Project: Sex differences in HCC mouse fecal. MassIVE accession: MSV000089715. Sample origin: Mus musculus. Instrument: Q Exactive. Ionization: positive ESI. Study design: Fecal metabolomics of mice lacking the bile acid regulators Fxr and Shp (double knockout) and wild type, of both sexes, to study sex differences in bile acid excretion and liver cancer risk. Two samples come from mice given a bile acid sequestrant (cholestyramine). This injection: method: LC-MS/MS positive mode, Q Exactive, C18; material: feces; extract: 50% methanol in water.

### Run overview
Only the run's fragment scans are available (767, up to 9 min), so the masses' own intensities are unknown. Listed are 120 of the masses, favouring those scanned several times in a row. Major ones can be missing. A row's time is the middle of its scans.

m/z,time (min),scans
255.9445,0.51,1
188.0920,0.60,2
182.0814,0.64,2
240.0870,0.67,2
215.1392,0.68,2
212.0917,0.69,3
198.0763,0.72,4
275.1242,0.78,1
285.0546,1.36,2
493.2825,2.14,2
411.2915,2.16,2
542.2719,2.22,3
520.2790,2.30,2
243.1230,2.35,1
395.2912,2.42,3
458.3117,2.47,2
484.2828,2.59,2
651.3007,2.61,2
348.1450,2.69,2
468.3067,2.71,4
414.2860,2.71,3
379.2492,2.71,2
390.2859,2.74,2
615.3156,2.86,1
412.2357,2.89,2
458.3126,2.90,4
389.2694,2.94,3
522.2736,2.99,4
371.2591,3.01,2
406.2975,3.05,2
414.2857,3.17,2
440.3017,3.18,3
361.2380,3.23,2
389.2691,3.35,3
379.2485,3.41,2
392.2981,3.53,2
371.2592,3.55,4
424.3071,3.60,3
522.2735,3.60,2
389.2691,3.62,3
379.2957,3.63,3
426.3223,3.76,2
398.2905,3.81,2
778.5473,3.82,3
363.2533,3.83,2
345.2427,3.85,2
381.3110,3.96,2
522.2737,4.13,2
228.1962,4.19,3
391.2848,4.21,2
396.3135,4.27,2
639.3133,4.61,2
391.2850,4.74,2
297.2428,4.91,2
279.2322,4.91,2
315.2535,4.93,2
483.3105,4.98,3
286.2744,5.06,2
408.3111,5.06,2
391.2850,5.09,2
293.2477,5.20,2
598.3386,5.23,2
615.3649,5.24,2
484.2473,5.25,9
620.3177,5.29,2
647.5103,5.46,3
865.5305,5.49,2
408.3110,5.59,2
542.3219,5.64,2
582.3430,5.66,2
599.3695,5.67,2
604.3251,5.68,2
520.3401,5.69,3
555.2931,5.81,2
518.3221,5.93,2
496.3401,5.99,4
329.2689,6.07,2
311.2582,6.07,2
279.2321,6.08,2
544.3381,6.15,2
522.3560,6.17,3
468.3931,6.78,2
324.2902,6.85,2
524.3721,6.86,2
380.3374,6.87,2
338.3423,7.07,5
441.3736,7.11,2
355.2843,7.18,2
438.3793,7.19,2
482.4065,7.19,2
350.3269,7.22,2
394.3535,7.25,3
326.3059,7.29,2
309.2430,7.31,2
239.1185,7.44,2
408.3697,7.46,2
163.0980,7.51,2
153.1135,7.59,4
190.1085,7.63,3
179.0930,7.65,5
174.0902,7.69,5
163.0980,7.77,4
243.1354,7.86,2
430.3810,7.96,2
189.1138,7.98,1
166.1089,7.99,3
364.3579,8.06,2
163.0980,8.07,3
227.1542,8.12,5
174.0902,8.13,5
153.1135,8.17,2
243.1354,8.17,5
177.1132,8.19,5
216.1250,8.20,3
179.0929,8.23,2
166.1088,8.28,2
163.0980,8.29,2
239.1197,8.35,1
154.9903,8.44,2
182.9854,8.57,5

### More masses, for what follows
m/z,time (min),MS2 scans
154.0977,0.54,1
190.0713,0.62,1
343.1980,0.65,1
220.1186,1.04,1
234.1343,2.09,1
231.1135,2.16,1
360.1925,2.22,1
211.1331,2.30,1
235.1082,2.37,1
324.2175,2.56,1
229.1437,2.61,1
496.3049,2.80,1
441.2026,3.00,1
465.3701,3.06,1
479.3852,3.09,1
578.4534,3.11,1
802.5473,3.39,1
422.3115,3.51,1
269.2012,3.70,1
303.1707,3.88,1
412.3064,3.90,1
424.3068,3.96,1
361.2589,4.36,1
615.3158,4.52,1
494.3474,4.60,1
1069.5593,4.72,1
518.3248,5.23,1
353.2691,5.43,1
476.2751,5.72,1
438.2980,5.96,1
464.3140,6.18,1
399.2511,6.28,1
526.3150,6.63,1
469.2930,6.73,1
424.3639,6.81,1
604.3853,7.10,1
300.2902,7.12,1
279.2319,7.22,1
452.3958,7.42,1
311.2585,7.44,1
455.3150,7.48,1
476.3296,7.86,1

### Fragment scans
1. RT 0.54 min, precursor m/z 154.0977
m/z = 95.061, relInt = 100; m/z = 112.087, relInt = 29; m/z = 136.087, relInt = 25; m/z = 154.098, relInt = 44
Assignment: Likely N-Acetylhistamine, CC(=O)NCCc1c[nH]cn1 (C7H11N3O, [M+H]+).
Candidates for C7H11N3O [M+H]+, with the chance of each:
0.88 N-Acetylhistamine, CC(=O)NCCc1c[nH]cn1
0.12 not listed

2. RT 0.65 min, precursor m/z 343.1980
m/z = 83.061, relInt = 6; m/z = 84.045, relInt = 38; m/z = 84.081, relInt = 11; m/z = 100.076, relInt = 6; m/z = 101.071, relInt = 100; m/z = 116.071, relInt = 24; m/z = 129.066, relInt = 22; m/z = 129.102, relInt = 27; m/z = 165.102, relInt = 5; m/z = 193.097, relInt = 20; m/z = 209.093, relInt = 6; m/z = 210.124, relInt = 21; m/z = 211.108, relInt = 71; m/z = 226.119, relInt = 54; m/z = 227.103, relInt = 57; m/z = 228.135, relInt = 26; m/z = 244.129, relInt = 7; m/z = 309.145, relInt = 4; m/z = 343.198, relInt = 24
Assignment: Assigned product ions: 227.103 C10H15N2O4+, 226.119 C10H16N3O3+, 211.108 C10H15N2O3+, 101.071 C4H9N2O+. Tentatively Val-Gln-Pro, CC(C)C(N)C(=O)NC(CCC(N)=O)C(=O)N1CCCC1C(=O)O or a related isomer (C15H26N4O5, [M+H]+). Likely class: Carboxylic acids and derivatives.

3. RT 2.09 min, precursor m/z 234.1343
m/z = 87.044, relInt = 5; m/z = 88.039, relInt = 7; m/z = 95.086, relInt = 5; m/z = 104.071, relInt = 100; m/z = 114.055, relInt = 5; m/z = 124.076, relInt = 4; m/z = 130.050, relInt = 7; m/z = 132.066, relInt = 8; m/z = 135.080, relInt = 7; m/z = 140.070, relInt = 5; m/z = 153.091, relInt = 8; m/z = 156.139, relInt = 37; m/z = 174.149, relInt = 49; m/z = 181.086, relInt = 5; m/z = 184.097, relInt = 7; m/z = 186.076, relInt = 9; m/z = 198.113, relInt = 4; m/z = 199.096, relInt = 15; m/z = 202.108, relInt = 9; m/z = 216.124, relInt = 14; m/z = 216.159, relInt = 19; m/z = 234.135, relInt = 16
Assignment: Peaks explained: 216.124 C10H18NO4+, 202.108 C9H16NO4+, 199.096 C10H15O4+, 186.076 C8H12NO4+, 156.139 C9H18NO+, 104.071 C4H10NO2+. Tentatively Methyl pantothenate, COC(=O)CCNC(=O)C(O)C(C)(C)CO (C10H19NO5, [M+H]+). Likely class: Carboxylic acids and derivatives.
Candidates for C10H19NO5 [M+H]+, with the chance of each:
0.57 Methyl pantothenate, COC(=O)CCNC(=O)C(O)C(C)(C)CO
0.43 not listed

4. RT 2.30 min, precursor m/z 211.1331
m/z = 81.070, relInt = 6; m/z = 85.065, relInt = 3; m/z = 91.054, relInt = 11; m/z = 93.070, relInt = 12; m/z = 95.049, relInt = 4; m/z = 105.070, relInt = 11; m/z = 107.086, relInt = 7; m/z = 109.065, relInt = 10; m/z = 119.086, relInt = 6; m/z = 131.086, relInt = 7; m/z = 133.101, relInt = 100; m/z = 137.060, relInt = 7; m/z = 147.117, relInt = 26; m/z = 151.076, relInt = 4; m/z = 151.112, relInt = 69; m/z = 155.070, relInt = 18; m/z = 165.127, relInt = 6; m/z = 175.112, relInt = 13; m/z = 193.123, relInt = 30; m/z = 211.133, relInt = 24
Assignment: [M+H]+, C12H18O3, CCC=CCC1C(=O)CCC1CC(=O)O, Jasmonic acid [level 2]. (Fatty Acyls)

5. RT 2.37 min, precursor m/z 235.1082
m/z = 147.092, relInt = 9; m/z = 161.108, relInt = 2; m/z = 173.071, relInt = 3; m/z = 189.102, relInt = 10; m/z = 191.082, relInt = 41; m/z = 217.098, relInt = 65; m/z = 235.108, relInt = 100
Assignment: Tentatively 4-(2-hydroxyethyl)-6,7-dimethyl-1H-quinoxaline-2,3-dione, Cc1cc2[nH]c(=O)c(=O)n(CCO)c2cc1C (C12H14N2O3, [M+H]+).
Candidates for C12H14N2O3 [M+H]+, with the chance of each:
0.56 4-(2-hydroxyethyl)-6,7-dimethyl-1H-quinoxaline-2,3-dione, Cc1cc2[nH]c(=O)c(=O)n(CCO)c2cc1C
0.44 not listed

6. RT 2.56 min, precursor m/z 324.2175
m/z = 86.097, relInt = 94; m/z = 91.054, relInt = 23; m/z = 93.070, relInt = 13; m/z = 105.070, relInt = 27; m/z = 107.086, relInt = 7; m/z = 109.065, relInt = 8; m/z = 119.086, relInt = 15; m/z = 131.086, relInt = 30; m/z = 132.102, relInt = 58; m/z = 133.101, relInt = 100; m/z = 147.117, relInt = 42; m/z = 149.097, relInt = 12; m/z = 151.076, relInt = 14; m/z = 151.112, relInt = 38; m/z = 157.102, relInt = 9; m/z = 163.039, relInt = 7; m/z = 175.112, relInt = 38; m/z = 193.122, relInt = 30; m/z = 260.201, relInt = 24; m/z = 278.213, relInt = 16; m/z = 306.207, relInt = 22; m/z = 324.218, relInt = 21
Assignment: JA-L-Ile, CCC=CCC1C(=O)CCC1CC(=O)NC(C(=O)O)C(C)CC or a close isomer (C18H29NO4, [M+H]+). Likely class: Carboxylic acids and derivatives.

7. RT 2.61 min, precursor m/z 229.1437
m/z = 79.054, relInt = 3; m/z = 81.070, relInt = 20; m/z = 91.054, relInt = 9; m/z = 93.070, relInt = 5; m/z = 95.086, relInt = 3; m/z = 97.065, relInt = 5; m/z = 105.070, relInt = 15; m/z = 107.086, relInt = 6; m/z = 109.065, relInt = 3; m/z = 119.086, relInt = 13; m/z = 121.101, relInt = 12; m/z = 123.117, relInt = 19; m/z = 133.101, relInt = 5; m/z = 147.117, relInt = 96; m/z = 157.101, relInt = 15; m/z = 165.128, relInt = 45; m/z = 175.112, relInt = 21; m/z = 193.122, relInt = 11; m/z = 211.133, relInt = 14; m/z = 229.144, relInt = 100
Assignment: Assigned ions: 175.112 C12H15O+, 165.128 C11H17O+, 147.117 C11H15+, 81.070 C6H9+. Level 3: C12H20O4 | [M+H]+ | FA 12:2;O2 or isomer. The places of the oxygens and of any double bond are not determined. Class: fatty acid.

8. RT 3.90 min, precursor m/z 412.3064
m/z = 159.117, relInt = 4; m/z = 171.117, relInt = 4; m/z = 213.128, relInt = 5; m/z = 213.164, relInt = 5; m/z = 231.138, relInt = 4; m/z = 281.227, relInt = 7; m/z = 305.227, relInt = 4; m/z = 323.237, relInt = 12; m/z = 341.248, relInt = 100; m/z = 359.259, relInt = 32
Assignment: Tentatively Norcholic acid, CC(CC(=O)O)C1CCC2C3C(O)CC4CC(O)CCC4(C)C3CC(O)C12C (C23H38O5, [M+NH4]+). Likely class: Steroids and steroid derivatives.
Candidates for C23H38O5 [M+NH4]+, with the chance of each:
0.53 Norcholic acid, CC(CC(=O)O)C1CCC2C3C(O)CC4CC(O)CCC4(C)C3CC(O)C12C
0.08 CC(CCC(=O)O)C1CCC2C1C(O)CC1C2C(O)CC2CC(O)CCC21C
0.05 CC(CCC(=O)O)C1CCC2C3C(O)CC4CC(O)CCC4C3CC(O)C12C
0.04 Noravicholic acid, CC(CC(=O)O)C1C(O)CC2C3C(O)CC4CC(O)CCC4(C)C3CCC21C
0.04 CC(CCC(=O)O)C1C(O)CC2C1CCC1C2C(O)CC2CC(O)CCC21C
0.26 not listed

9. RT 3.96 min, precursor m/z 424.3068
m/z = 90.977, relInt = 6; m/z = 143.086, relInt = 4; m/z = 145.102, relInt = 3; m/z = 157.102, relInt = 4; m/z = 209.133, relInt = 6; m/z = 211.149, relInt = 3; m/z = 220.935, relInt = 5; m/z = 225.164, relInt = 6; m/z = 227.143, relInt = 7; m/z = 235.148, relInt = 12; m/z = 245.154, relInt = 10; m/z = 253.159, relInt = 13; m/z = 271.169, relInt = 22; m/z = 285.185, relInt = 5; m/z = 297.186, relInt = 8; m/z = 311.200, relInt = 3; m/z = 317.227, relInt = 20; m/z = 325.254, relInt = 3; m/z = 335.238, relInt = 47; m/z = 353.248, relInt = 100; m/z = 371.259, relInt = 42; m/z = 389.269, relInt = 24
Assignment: Assigned ions: 389.269 C24H37O4+, 371.259 C24H35O3+, 353.248 C24H33O2+, 335.238 C24H31O+, 227.143 C16H19O+, 225.164 C17H21+. Tentatively 7-Ketodeoxycholic acid, CC(CCC(=O)O)C1CCC2C3C(=O)CC4CC(O)CCC4(C)C3CC(O)C12C (C24H38O5, [M+NH4]+). Likely class: Steroids and steroid derivatives.
Candidates for C24H38O5 [M+NH4]+, with the chance of each:
0.65 7-Ketodeoxycholic acid, CC(CCC(=O)O)C1CCC2C3C(=O)CC4CC(O)CCC4(C)C3CC(O)C12C
0.35 not listed

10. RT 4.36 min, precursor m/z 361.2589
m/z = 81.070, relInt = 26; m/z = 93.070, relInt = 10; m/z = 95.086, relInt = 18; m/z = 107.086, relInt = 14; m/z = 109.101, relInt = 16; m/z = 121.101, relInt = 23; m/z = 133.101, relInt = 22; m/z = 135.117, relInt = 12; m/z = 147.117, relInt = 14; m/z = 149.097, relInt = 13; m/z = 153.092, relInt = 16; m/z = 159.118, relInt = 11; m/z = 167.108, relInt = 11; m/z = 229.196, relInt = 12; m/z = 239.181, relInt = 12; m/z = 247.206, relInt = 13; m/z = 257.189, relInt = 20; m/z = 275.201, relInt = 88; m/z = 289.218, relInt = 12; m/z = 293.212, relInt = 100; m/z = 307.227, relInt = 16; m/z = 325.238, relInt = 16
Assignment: Fragment formulas: 293.212 C18H29O3+, 275.201 C18H27O2+, 257.189 C18H25O+, 133.101 C10H13+, 121.101 C9H13+, 81.070 C6H9+. Tentatively the lipid FA 18:1;O4 methyl ester (C19H36O6, [M+H]+).

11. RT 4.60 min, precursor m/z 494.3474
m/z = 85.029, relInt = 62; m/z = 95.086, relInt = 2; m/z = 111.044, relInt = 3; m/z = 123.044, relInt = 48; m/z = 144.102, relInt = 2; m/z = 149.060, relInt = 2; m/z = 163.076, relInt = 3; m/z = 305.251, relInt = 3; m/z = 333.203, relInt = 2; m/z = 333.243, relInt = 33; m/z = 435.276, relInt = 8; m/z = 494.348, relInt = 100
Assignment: Assigned product ions: 435.276 C25H39O6+, 333.243 C21H33O3+, 123.044 C7H7O2+, 85.029 C4H5O2+. Lipid: CAR 21:4;O2 (C28H47NO6, [M+H]+).

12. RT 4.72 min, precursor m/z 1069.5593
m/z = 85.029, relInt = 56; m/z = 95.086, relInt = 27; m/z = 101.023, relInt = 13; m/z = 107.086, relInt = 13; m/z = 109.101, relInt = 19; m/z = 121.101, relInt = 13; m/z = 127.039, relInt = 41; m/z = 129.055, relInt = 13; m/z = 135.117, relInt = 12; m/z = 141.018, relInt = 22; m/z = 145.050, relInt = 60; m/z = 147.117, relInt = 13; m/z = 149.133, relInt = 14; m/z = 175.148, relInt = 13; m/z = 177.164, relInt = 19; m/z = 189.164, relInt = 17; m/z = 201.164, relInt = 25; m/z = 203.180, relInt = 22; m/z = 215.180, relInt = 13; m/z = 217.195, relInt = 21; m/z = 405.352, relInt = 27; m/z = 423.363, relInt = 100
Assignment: [M+H]+ of C54H84O21; probably Soyasaponin bg, CC1=C(O)C(=O)CC(OC2CC(C)(C)CC3C4=CCC5C6(C)CCC(OC7OC(C(=O)O)C(O)C(O)C7OC7OC(CO)C(O)C(O)C7OC7OC(C)C(O)C(O)C7O)C(C)(CO)C6CCC5(C)C4(C)CCC23C)O1 or a near isomer.
Candidates, with the chance of each:
0.21 Soyasaponin bg, CC1=C(O)C(=O)CC(OC2CC(C)(C)CC3C4=CCC5C6(C)CCC(OC7OC(C(=O)O)C(O)C(O)C7OC7OC(CO)C(O)C(O)C7OC7OC(C)C(O)C(O)C7O)C(C)(CO)C6CCC5(C)C4(C)CCC23C)O1 as [M+H]+
0.03 Primulic acid, CC1OC(OC2C(OC3CCC4(C)C(CCC5(C)C4CC=C4C6CC(C)(C)CCC6(CO)C(O)CC45C)C3(C)C)OC(C(=O)O)C(OC3OC(COC4OC(CO)C(O)C(O)C4O)C(O)C(O)C3O)C2O)C(O)C(O)C1O as [M+H-2H2O]+
0.76 not listed

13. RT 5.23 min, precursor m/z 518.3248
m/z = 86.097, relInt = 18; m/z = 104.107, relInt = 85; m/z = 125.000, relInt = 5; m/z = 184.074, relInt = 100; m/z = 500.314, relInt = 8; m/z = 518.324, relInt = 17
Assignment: Fragments are those of a lysophosphatidylcholine. Mass fits LPC 18:3, C26H48NO7P, as [M+H]+.

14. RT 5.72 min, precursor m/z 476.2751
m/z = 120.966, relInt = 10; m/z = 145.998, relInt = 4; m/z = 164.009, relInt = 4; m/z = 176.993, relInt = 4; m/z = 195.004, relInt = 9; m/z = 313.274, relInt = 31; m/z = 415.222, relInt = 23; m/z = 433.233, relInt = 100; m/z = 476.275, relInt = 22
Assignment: Lipid LPE 16:0 (C21H44NO7P, [M+Na]+), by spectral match. Class: lysophosphatidylethanolamine.

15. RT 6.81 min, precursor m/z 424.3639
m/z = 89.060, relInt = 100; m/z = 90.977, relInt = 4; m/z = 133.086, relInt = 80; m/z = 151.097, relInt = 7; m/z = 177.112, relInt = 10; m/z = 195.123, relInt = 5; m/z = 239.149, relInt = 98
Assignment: Assigned ions: 239.149 C10H23O6+, 195.123 C8H19O5+, 151.097 C6H15O4+. [M+NH4]+ of C22H46O6; probably Laureth-5, CCCCCCCCCCCCOCCOCCOCCOCCOCCO or a near isomer. Likely class: Organooxygen compounds.
Candidates for C22H46O6 [M+NH4]+, with the chance of each:
0.49 Laureth-5, CCCCCCCCCCCCOCCOCCOCCOCCOCCO
0.17 CCCCCCCCCCC(C)OCCOCCOCCOCCOCCO
0.09 CCCCCCCCCC(CC)OCCOCCOCCOCCOCCO
0.04 CCCCCCCC(CCCC)OCCOCCOCCOCCOCCO
0.21 not listed

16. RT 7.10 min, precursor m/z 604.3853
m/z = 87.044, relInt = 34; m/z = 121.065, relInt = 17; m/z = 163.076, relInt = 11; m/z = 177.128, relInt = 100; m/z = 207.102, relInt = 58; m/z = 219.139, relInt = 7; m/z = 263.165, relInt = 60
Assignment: Peaks explained: 263.165 C16H23O3+, 207.102 C12H15O3+, 177.128 C12H17O+. Likely Cc1cc(CCC(=O)OCCOCCOCCOC(=O)CCc2cc(C)c(O)c(C(C)(C)C)c2)cc(C(C)(C)C)c1O (C34H50O8, [M+NH4]+). Likely class: Benzene and substituted derivatives.
Candidates for C34H50O8 [M+NH4]+, with the chance of each:
0.85 Cc1cc(CCC(=O)OCCOCCOCCOC(=O)CCc2cc(C)c(O)c(C(C)(C)C)c2)cc(C(C)(C)C)c1O
0.15 not listed

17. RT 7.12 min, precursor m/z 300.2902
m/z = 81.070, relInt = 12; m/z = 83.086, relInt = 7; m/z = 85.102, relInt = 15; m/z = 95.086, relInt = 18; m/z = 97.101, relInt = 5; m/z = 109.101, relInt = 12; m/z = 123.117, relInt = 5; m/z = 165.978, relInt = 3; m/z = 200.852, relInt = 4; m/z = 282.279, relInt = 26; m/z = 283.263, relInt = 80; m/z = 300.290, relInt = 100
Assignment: [M+H]+ of C18H37NO2; probably Palmitoylethanolamide, CCCCCCCCCCCCCCCC(=O)NCCO or a near isomer. Likely class: Organonitrogen compounds.

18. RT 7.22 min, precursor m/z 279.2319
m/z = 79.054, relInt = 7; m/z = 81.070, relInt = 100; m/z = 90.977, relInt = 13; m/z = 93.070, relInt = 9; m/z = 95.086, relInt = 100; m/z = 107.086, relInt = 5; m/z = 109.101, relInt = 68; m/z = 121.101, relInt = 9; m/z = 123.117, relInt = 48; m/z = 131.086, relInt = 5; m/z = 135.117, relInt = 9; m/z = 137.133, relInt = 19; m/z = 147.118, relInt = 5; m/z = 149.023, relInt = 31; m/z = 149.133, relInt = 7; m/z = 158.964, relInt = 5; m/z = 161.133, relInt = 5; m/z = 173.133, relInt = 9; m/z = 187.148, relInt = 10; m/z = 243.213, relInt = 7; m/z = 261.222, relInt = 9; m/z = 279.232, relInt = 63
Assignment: Likely the lipid FA 18:3 (C18H30O2, [M+H]+).

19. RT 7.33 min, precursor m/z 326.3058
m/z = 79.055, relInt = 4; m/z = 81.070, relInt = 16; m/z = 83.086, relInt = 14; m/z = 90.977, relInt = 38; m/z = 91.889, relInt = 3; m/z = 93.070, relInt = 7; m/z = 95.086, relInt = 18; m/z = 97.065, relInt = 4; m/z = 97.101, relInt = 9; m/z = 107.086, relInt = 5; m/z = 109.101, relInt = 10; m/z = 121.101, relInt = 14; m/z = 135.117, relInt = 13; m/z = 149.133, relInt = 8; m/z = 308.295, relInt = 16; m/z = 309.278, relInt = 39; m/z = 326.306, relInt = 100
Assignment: Tentatively the lipid NAE 18:1 (C20H39NO2, [M+H]+).

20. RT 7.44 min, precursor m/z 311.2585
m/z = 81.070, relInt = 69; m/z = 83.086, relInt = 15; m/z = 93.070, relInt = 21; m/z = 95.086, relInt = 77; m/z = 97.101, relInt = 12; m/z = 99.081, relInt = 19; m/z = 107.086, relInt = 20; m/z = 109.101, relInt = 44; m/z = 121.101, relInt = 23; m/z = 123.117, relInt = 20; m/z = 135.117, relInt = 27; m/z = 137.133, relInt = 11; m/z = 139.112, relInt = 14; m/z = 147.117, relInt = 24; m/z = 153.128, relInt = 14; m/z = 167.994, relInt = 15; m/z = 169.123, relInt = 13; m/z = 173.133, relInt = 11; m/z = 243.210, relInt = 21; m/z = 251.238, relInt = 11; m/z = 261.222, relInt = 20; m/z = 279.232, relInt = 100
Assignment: Fragment formulas: 279.232 C18H31O2+, 147.117 C11H15+, 135.117 C10H15+, 109.101 C8H13+, 95.086 C7H11+, 81.070 C6H9+. Tentatively the lipid FA 18:2;O methyl ester (C19H34O3, [M+H]+).

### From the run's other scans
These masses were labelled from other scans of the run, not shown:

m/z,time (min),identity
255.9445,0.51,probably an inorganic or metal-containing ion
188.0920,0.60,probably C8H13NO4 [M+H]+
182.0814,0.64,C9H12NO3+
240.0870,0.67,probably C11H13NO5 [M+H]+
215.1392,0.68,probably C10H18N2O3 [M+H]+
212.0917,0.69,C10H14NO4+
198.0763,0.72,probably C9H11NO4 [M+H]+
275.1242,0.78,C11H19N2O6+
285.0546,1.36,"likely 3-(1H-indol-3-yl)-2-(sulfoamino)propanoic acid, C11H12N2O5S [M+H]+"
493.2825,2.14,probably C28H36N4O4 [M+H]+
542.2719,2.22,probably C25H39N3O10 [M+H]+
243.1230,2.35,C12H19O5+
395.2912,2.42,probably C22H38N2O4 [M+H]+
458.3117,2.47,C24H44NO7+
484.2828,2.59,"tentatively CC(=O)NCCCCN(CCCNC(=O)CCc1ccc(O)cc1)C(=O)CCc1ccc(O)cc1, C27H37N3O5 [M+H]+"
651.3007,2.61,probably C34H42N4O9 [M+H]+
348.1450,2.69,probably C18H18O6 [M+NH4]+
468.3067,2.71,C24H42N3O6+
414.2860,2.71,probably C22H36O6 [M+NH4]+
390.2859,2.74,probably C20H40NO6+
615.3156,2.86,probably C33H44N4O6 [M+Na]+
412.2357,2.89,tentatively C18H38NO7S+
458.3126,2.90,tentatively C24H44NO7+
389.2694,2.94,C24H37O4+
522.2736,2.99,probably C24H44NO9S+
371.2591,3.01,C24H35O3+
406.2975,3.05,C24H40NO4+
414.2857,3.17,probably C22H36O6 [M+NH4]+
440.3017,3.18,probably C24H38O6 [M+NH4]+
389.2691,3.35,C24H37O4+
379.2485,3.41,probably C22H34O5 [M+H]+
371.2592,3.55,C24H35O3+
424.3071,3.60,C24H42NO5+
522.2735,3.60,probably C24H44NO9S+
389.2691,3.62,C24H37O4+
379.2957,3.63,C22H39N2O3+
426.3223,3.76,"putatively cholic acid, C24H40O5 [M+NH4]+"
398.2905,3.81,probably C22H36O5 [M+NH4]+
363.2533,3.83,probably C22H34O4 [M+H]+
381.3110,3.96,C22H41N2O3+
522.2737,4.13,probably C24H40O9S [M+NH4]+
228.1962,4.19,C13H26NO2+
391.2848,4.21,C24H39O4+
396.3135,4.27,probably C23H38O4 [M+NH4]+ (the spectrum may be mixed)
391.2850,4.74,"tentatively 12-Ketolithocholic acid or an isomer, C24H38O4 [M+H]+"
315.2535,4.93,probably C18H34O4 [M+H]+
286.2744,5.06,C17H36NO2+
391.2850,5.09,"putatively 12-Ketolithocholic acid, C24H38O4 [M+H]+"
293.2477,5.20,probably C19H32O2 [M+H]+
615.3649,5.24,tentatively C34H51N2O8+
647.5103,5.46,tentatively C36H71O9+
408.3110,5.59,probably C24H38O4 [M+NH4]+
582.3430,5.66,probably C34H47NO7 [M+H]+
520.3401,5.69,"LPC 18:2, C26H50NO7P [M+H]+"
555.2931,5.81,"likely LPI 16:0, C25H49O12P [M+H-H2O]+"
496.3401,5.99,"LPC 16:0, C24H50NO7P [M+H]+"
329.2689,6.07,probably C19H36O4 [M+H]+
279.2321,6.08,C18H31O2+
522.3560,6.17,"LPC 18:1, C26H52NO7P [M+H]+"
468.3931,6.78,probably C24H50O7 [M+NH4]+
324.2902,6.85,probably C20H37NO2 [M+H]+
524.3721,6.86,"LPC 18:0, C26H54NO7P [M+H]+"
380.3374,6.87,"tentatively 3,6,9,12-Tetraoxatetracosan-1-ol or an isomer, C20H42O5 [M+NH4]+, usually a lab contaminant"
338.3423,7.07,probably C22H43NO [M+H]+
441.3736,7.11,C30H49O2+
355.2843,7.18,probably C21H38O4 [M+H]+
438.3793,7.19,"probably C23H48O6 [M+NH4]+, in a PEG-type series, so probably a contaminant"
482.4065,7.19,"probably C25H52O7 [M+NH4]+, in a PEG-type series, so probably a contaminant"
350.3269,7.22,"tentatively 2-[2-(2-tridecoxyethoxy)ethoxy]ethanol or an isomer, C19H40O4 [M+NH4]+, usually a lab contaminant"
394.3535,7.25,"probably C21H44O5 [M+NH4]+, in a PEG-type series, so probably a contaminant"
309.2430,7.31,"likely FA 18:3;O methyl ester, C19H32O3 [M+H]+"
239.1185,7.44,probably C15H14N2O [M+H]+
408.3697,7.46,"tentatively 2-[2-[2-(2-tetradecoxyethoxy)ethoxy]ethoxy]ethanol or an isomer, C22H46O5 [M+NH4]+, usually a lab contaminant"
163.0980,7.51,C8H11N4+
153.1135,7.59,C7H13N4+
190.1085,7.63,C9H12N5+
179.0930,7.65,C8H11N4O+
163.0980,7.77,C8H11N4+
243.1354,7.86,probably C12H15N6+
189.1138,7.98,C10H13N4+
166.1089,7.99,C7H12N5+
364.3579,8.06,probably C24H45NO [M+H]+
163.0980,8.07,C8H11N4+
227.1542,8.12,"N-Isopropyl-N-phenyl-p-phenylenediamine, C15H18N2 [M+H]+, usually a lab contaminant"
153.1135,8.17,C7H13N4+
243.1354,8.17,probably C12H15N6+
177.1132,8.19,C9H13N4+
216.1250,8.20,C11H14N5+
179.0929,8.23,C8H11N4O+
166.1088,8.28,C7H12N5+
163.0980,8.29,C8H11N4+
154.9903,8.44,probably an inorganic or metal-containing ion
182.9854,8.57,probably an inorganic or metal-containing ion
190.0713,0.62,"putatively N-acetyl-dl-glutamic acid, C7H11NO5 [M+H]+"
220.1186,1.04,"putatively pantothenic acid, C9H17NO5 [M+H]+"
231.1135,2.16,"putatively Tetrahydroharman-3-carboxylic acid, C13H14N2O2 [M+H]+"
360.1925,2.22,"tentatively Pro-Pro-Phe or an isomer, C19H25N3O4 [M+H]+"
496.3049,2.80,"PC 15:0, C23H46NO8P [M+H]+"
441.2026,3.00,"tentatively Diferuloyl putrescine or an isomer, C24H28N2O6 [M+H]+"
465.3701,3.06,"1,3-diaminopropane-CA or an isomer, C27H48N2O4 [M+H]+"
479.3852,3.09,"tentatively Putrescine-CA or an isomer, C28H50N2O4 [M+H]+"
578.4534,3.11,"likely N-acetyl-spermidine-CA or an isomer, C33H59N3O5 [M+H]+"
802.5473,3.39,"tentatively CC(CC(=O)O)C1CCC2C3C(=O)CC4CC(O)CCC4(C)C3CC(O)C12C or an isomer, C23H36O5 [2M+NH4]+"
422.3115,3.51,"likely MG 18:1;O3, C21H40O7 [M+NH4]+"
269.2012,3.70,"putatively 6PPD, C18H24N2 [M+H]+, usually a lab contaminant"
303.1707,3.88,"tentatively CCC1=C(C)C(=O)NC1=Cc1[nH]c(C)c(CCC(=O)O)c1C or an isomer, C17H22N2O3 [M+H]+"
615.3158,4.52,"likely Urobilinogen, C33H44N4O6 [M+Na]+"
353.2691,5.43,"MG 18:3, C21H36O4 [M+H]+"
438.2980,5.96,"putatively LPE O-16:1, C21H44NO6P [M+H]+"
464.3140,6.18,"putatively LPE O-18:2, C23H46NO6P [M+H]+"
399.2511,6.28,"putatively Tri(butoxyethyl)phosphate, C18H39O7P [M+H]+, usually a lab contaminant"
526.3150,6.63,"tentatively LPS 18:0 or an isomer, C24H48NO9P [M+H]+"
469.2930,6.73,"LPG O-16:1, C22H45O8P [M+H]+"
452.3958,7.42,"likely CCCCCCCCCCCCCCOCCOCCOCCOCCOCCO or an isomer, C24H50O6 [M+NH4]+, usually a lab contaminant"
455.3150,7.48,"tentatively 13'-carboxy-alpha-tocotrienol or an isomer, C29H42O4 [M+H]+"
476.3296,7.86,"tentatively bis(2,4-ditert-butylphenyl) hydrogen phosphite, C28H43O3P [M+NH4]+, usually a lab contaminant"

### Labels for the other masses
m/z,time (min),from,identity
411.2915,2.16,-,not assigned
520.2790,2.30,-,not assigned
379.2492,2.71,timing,probably [M+H-H2O]+ of the molecule that gives 414.2860 (C22H36O6)
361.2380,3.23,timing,probably [M+H-2H2O]+ of the molecule that gives 414.2857 (C22H36O6)
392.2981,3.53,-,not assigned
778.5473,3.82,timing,probably [2M+NH4]+ of the molecule that gives 398.2905 (C22H36O5)
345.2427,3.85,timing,probably [M+H-H2O]+ of the molecule that gives 363.2533 (C22H34O4)
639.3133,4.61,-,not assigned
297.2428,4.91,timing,probably [M+H-H2O]+ of the molecule that gives 315.2535 (C18H34O4)
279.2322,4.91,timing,probably [M+H-2H2O]+ of the molecule that gives 315.2535 (C18H34O4)
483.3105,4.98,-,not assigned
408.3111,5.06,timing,probably [M+NH4]+ of the molecule that gives 391.2850 (putatively 12-Ketolithocholic acid)
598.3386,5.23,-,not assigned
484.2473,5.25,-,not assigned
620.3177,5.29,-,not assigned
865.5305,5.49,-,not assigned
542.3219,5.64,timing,probably [M+Na]+ of the molecule that gives 520.3401 (LPC 18:2)
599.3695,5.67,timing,probably [M+NH4]+ of the molecule that gives 582.3430 (C34H47NO7)
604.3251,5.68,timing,probably [M+Na]+ of the molecule that gives 582.3430 (C34H47NO7)
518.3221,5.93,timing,probably [M+Na]+ of the molecule that gives 496.3401 (LPC 16:0)
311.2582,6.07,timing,probably [M+H-H2O]+ of the molecule that gives 329.2689 (C19H36O4)
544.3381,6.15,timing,probably [M+Na]+ of the molecule that gives 522.3560 (LPC 18:1)
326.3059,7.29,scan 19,"tentatively NAE 18:1, C20H39NO2 [M+H]+"
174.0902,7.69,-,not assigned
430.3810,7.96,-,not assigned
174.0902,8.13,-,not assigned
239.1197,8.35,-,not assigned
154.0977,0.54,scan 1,"likely N-Acetylhistamine, C7H11N3O [M+H]+"
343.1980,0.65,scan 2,"tentatively Val-Gln-Pro or an isomer, C15H26N4O5 [M+H]+"
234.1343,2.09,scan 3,"tentatively Methyl pantothenate, C10H19NO5 [M+H]+"
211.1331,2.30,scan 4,"putatively Jasmonic acid, C12H18O3 [M+H]+"
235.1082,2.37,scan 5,"tentatively 4-(2-hydroxyethyl)-6,7-dimethyl-1H-quinoxaline-2,3-dione, C12H14N2O3 [M+H]+"
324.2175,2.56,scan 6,"JA-L-Ile or an isomer, C18H29NO4 [M+H]+"
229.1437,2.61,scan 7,"tentatively FA 12:2;O2 or an isomer, C12H20O4 [M+H]+"
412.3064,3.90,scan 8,"tentatively Norcholic acid, C23H38O5 [M+NH4]+"
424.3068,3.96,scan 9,"tentatively 7-Ketodeoxycholic acid, C24H38O5 [M+NH4]+"
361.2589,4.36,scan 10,"tentatively FA 18:1;O4 methyl ester, C19H36O6 [M+H]+"
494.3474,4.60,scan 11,"CAR 21:4;O2, C28H47NO6 [M+H]+"
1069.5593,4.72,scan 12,"likely Soyasaponin bg or an isomer, C54H84O21 [M+H]+"
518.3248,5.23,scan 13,"LPC 18:3, C26H48NO7P [M+H]+"
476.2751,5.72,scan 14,"putatively LPE 16:0, C21H44NO7P [M+Na]+"
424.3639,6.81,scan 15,"likely Laureth-5 or an isomer, C22H46O6 [M+NH4]+, usually a lab contaminant"
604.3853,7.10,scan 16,"likely Cc1cc(CCC(=O)OCCOCCOCCOC(=O)CCc2cc(C)c(O)c(C(C)(C)C)c2)cc(C(C)(C)C)c1O, C34H50O8 [M+NH4]+, usually a lab contaminant"
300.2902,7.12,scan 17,"likely Palmitoylethanolamide or an isomer, C18H37NO2 [M+H]+"
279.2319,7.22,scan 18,"likely FA 18:3, C18H30O2 [M+H]+"
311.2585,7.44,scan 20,"tentatively FA 18:2;O methyl ester, C19H34O3 [M+H]+"

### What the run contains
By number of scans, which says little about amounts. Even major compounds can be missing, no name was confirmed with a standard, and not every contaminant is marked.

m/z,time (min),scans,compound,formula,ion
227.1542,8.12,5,"N-Isopropyl-N-phenyl-p-phenylenediamine, usually a lab contaminant",C15H18N2,[M+H]+
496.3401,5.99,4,LPC 16:0,C24H50NO7P,[M+H]+
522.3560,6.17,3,LPC 18:1,C26H52NO7P,[M+H]+
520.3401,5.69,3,LPC 18:2,C26H50NO7P,[M+H]+
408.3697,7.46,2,"tentatively 2-[2-[2-(2-tetradecoxyethoxy)ethoxy]ethoxy]ethanol or an isomer, usually a lab contaminant",C22H46O5,[M+NH4]+
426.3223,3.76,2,putatively cholic acid,C24H40O5,[M+NH4]+
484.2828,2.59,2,tentatively CC(=O)NCCCCN(CCCNC(=O)CCc1ccc(O)cc1)C(=O)CCc1ccc(O)cc1,C27H37N3O5,[M+H]+
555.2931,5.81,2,likely LPI 16:0,C25H49O12P,[M+H-H2O]+
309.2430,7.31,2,likely FA 18:3;O methyl ester,C19H32O3,[M+H]+
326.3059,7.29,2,tentatively NAE 18:1,C20H39NO2,[M+H]+
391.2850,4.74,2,tentatively 12-Ketolithocholic acid or an isomer,C24H38O4,[M+H]+
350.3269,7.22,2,"tentatively 2-[2-(2-tridecoxyethoxy)ethoxy]ethanol or an isomer, usually a lab contaminant",C19H40O4,[M+NH4]+
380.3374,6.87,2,"tentatively 3,6,9,12-Tetraoxatetracosan-1-ol or an isomer, usually a lab contaminant",C20H42O5,[M+NH4]+
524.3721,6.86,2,LPC 18:0,C26H54NO7P,[M+H]+
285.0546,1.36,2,likely 3-(1H-indol-3-yl)-2-(sulfoamino)propanoic acid,C11H12N2O5S,[M+H]+
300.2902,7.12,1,likely Palmitoylethanolamide or an isomer,C18H37NO2,[M+H]+
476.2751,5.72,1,putatively LPE 16:0,C21H44NO7P,[M+Na]+
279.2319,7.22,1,likely FA 18:3,C18H30O2,[M+H]+
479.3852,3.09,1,tentatively Putrescine-CA or an isomer,C28H50N2O4,[M+H]+
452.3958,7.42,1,"likely CCCCCCCCCCCCCCOCCOCCOCCOCCOCCO or an isomer, usually a lab contaminant",C24H50O6,[M+NH4]+
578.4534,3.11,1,likely N-acetyl-spermidine-CA or an isomer,C33H59N3O5,[M+H]+
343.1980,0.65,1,tentatively Val-Gln-Pro or an isomer,C15H26N4O5,[M+H]+
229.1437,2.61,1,tentatively FA 12:2;O2 or an isomer,C12H20O4,[M+H]+
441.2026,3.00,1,tentatively Diferuloyl putrescine or an isomer,C24H28N2O6,[M+H]+
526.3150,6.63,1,tentatively LPS 18:0 or an isomer,C24H48NO9P,[M+H]+
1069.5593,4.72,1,likely Soyasaponin bg or an isomer,C54H84O21,[M+H]+
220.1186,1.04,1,putatively pantothenic acid,C9H17NO5,[M+H]+
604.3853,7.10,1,"likely Cc1cc(CCC(=O)OCCOCCOCCOC(=O)CCc2cc(C)c(O)c(C(C)(C)C)c2)cc(C(C)(C)C)c1O, usually a lab contaminant",C34H50O8,[M+NH4]+
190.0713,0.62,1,putatively N-acetyl-dl-glutamic acid,C7H11NO5,[M+H]+
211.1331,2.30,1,putatively Jasmonic acid,C12H18O3,[M+H]+
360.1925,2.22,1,tentatively Pro-Pro-Phe or an isomer,C19H25N3O4,[M+H]+
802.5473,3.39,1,tentatively CC(CC(=O)O)C1CCC2C3C(=O)CC4CC(O)CCC4(C)C3CC(O)C12C or an isomer,C23H36O5,[2M+NH4]+
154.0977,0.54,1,likely N-Acetylhistamine,C7H11N3O,[M+H]+
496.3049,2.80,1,PC 15:0,C23H46NO8P,[M+H]+
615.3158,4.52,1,likely Urobilinogen,C33H44N4O6,[M+Na]+
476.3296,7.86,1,"tentatively bis(2,4-ditert-butylphenyl) hydrogen phosphite, usually a lab contaminant",C28H43O3P,[M+NH4]+
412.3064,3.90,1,tentatively Norcholic acid,C23H38O5,[M+NH4]+
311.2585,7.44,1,tentatively FA 18:2;O methyl ester,C19H34O3,[M+H]+
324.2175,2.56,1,JA-L-Ile or an isomer,C18H29NO4,[M+H]+
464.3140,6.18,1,putatively LPE O-18:2,C23H46NO6P,[M+H]+
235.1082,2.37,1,"tentatively 4-(2-hydroxyethyl)-6,7-dimethyl-1H-quinoxaline-2,3-dione",C12H14N2O3,[M+H]+
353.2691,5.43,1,MG 18:3,C21H36O4,[M+H]+
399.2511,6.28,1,"putatively Tri(butoxyethyl)phosphate, usually a lab contaminant",C18H39O7P,[M+H]+
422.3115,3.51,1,likely MG 18:1;O3,C21H40O7,[M+NH4]+
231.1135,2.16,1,putatively Tetrahydroharman-3-carboxylic acid,C13H14N2O2,[M+H]+
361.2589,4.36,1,tentatively FA 18:1;O4 methyl ester,C19H36O6,[M+H]+
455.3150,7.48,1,tentatively 13'-carboxy-alpha-tocotrienol or an isomer,C29H42O4,[M+H]+
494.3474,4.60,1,CAR 21:4;O2,C28H47NO6,[M+H]+
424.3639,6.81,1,"likely Laureth-5 or an isomer, usually a lab contaminant",C22H46O6,[M+NH4]+
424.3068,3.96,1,tentatively 7-Ketodeoxycholic acid,C24H38O5,[M+NH4]+
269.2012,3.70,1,"putatively 6PPD, usually a lab contaminant",C18H24N2,[M+H]+
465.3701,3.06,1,"1,3-diaminopropane-CA or an isomer",C27H48N2O4,[M+H]+
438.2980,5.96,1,putatively LPE O-16:1,C21H44NO6P,[M+H]+
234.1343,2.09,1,tentatively Methyl pantothenate,C10H19NO5,[M+H]+
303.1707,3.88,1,tentatively CCC1=C(C)C(=O)NC1=Cc1[nH]c(C)c(CCC(=O)O)c1C or an isomer,C17H22N2O3,[M+H]+
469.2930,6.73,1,LPG O-16:1,C22H45O8P,[M+H]+
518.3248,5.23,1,LPC 18:3,C26H48NO7P,[M+H]+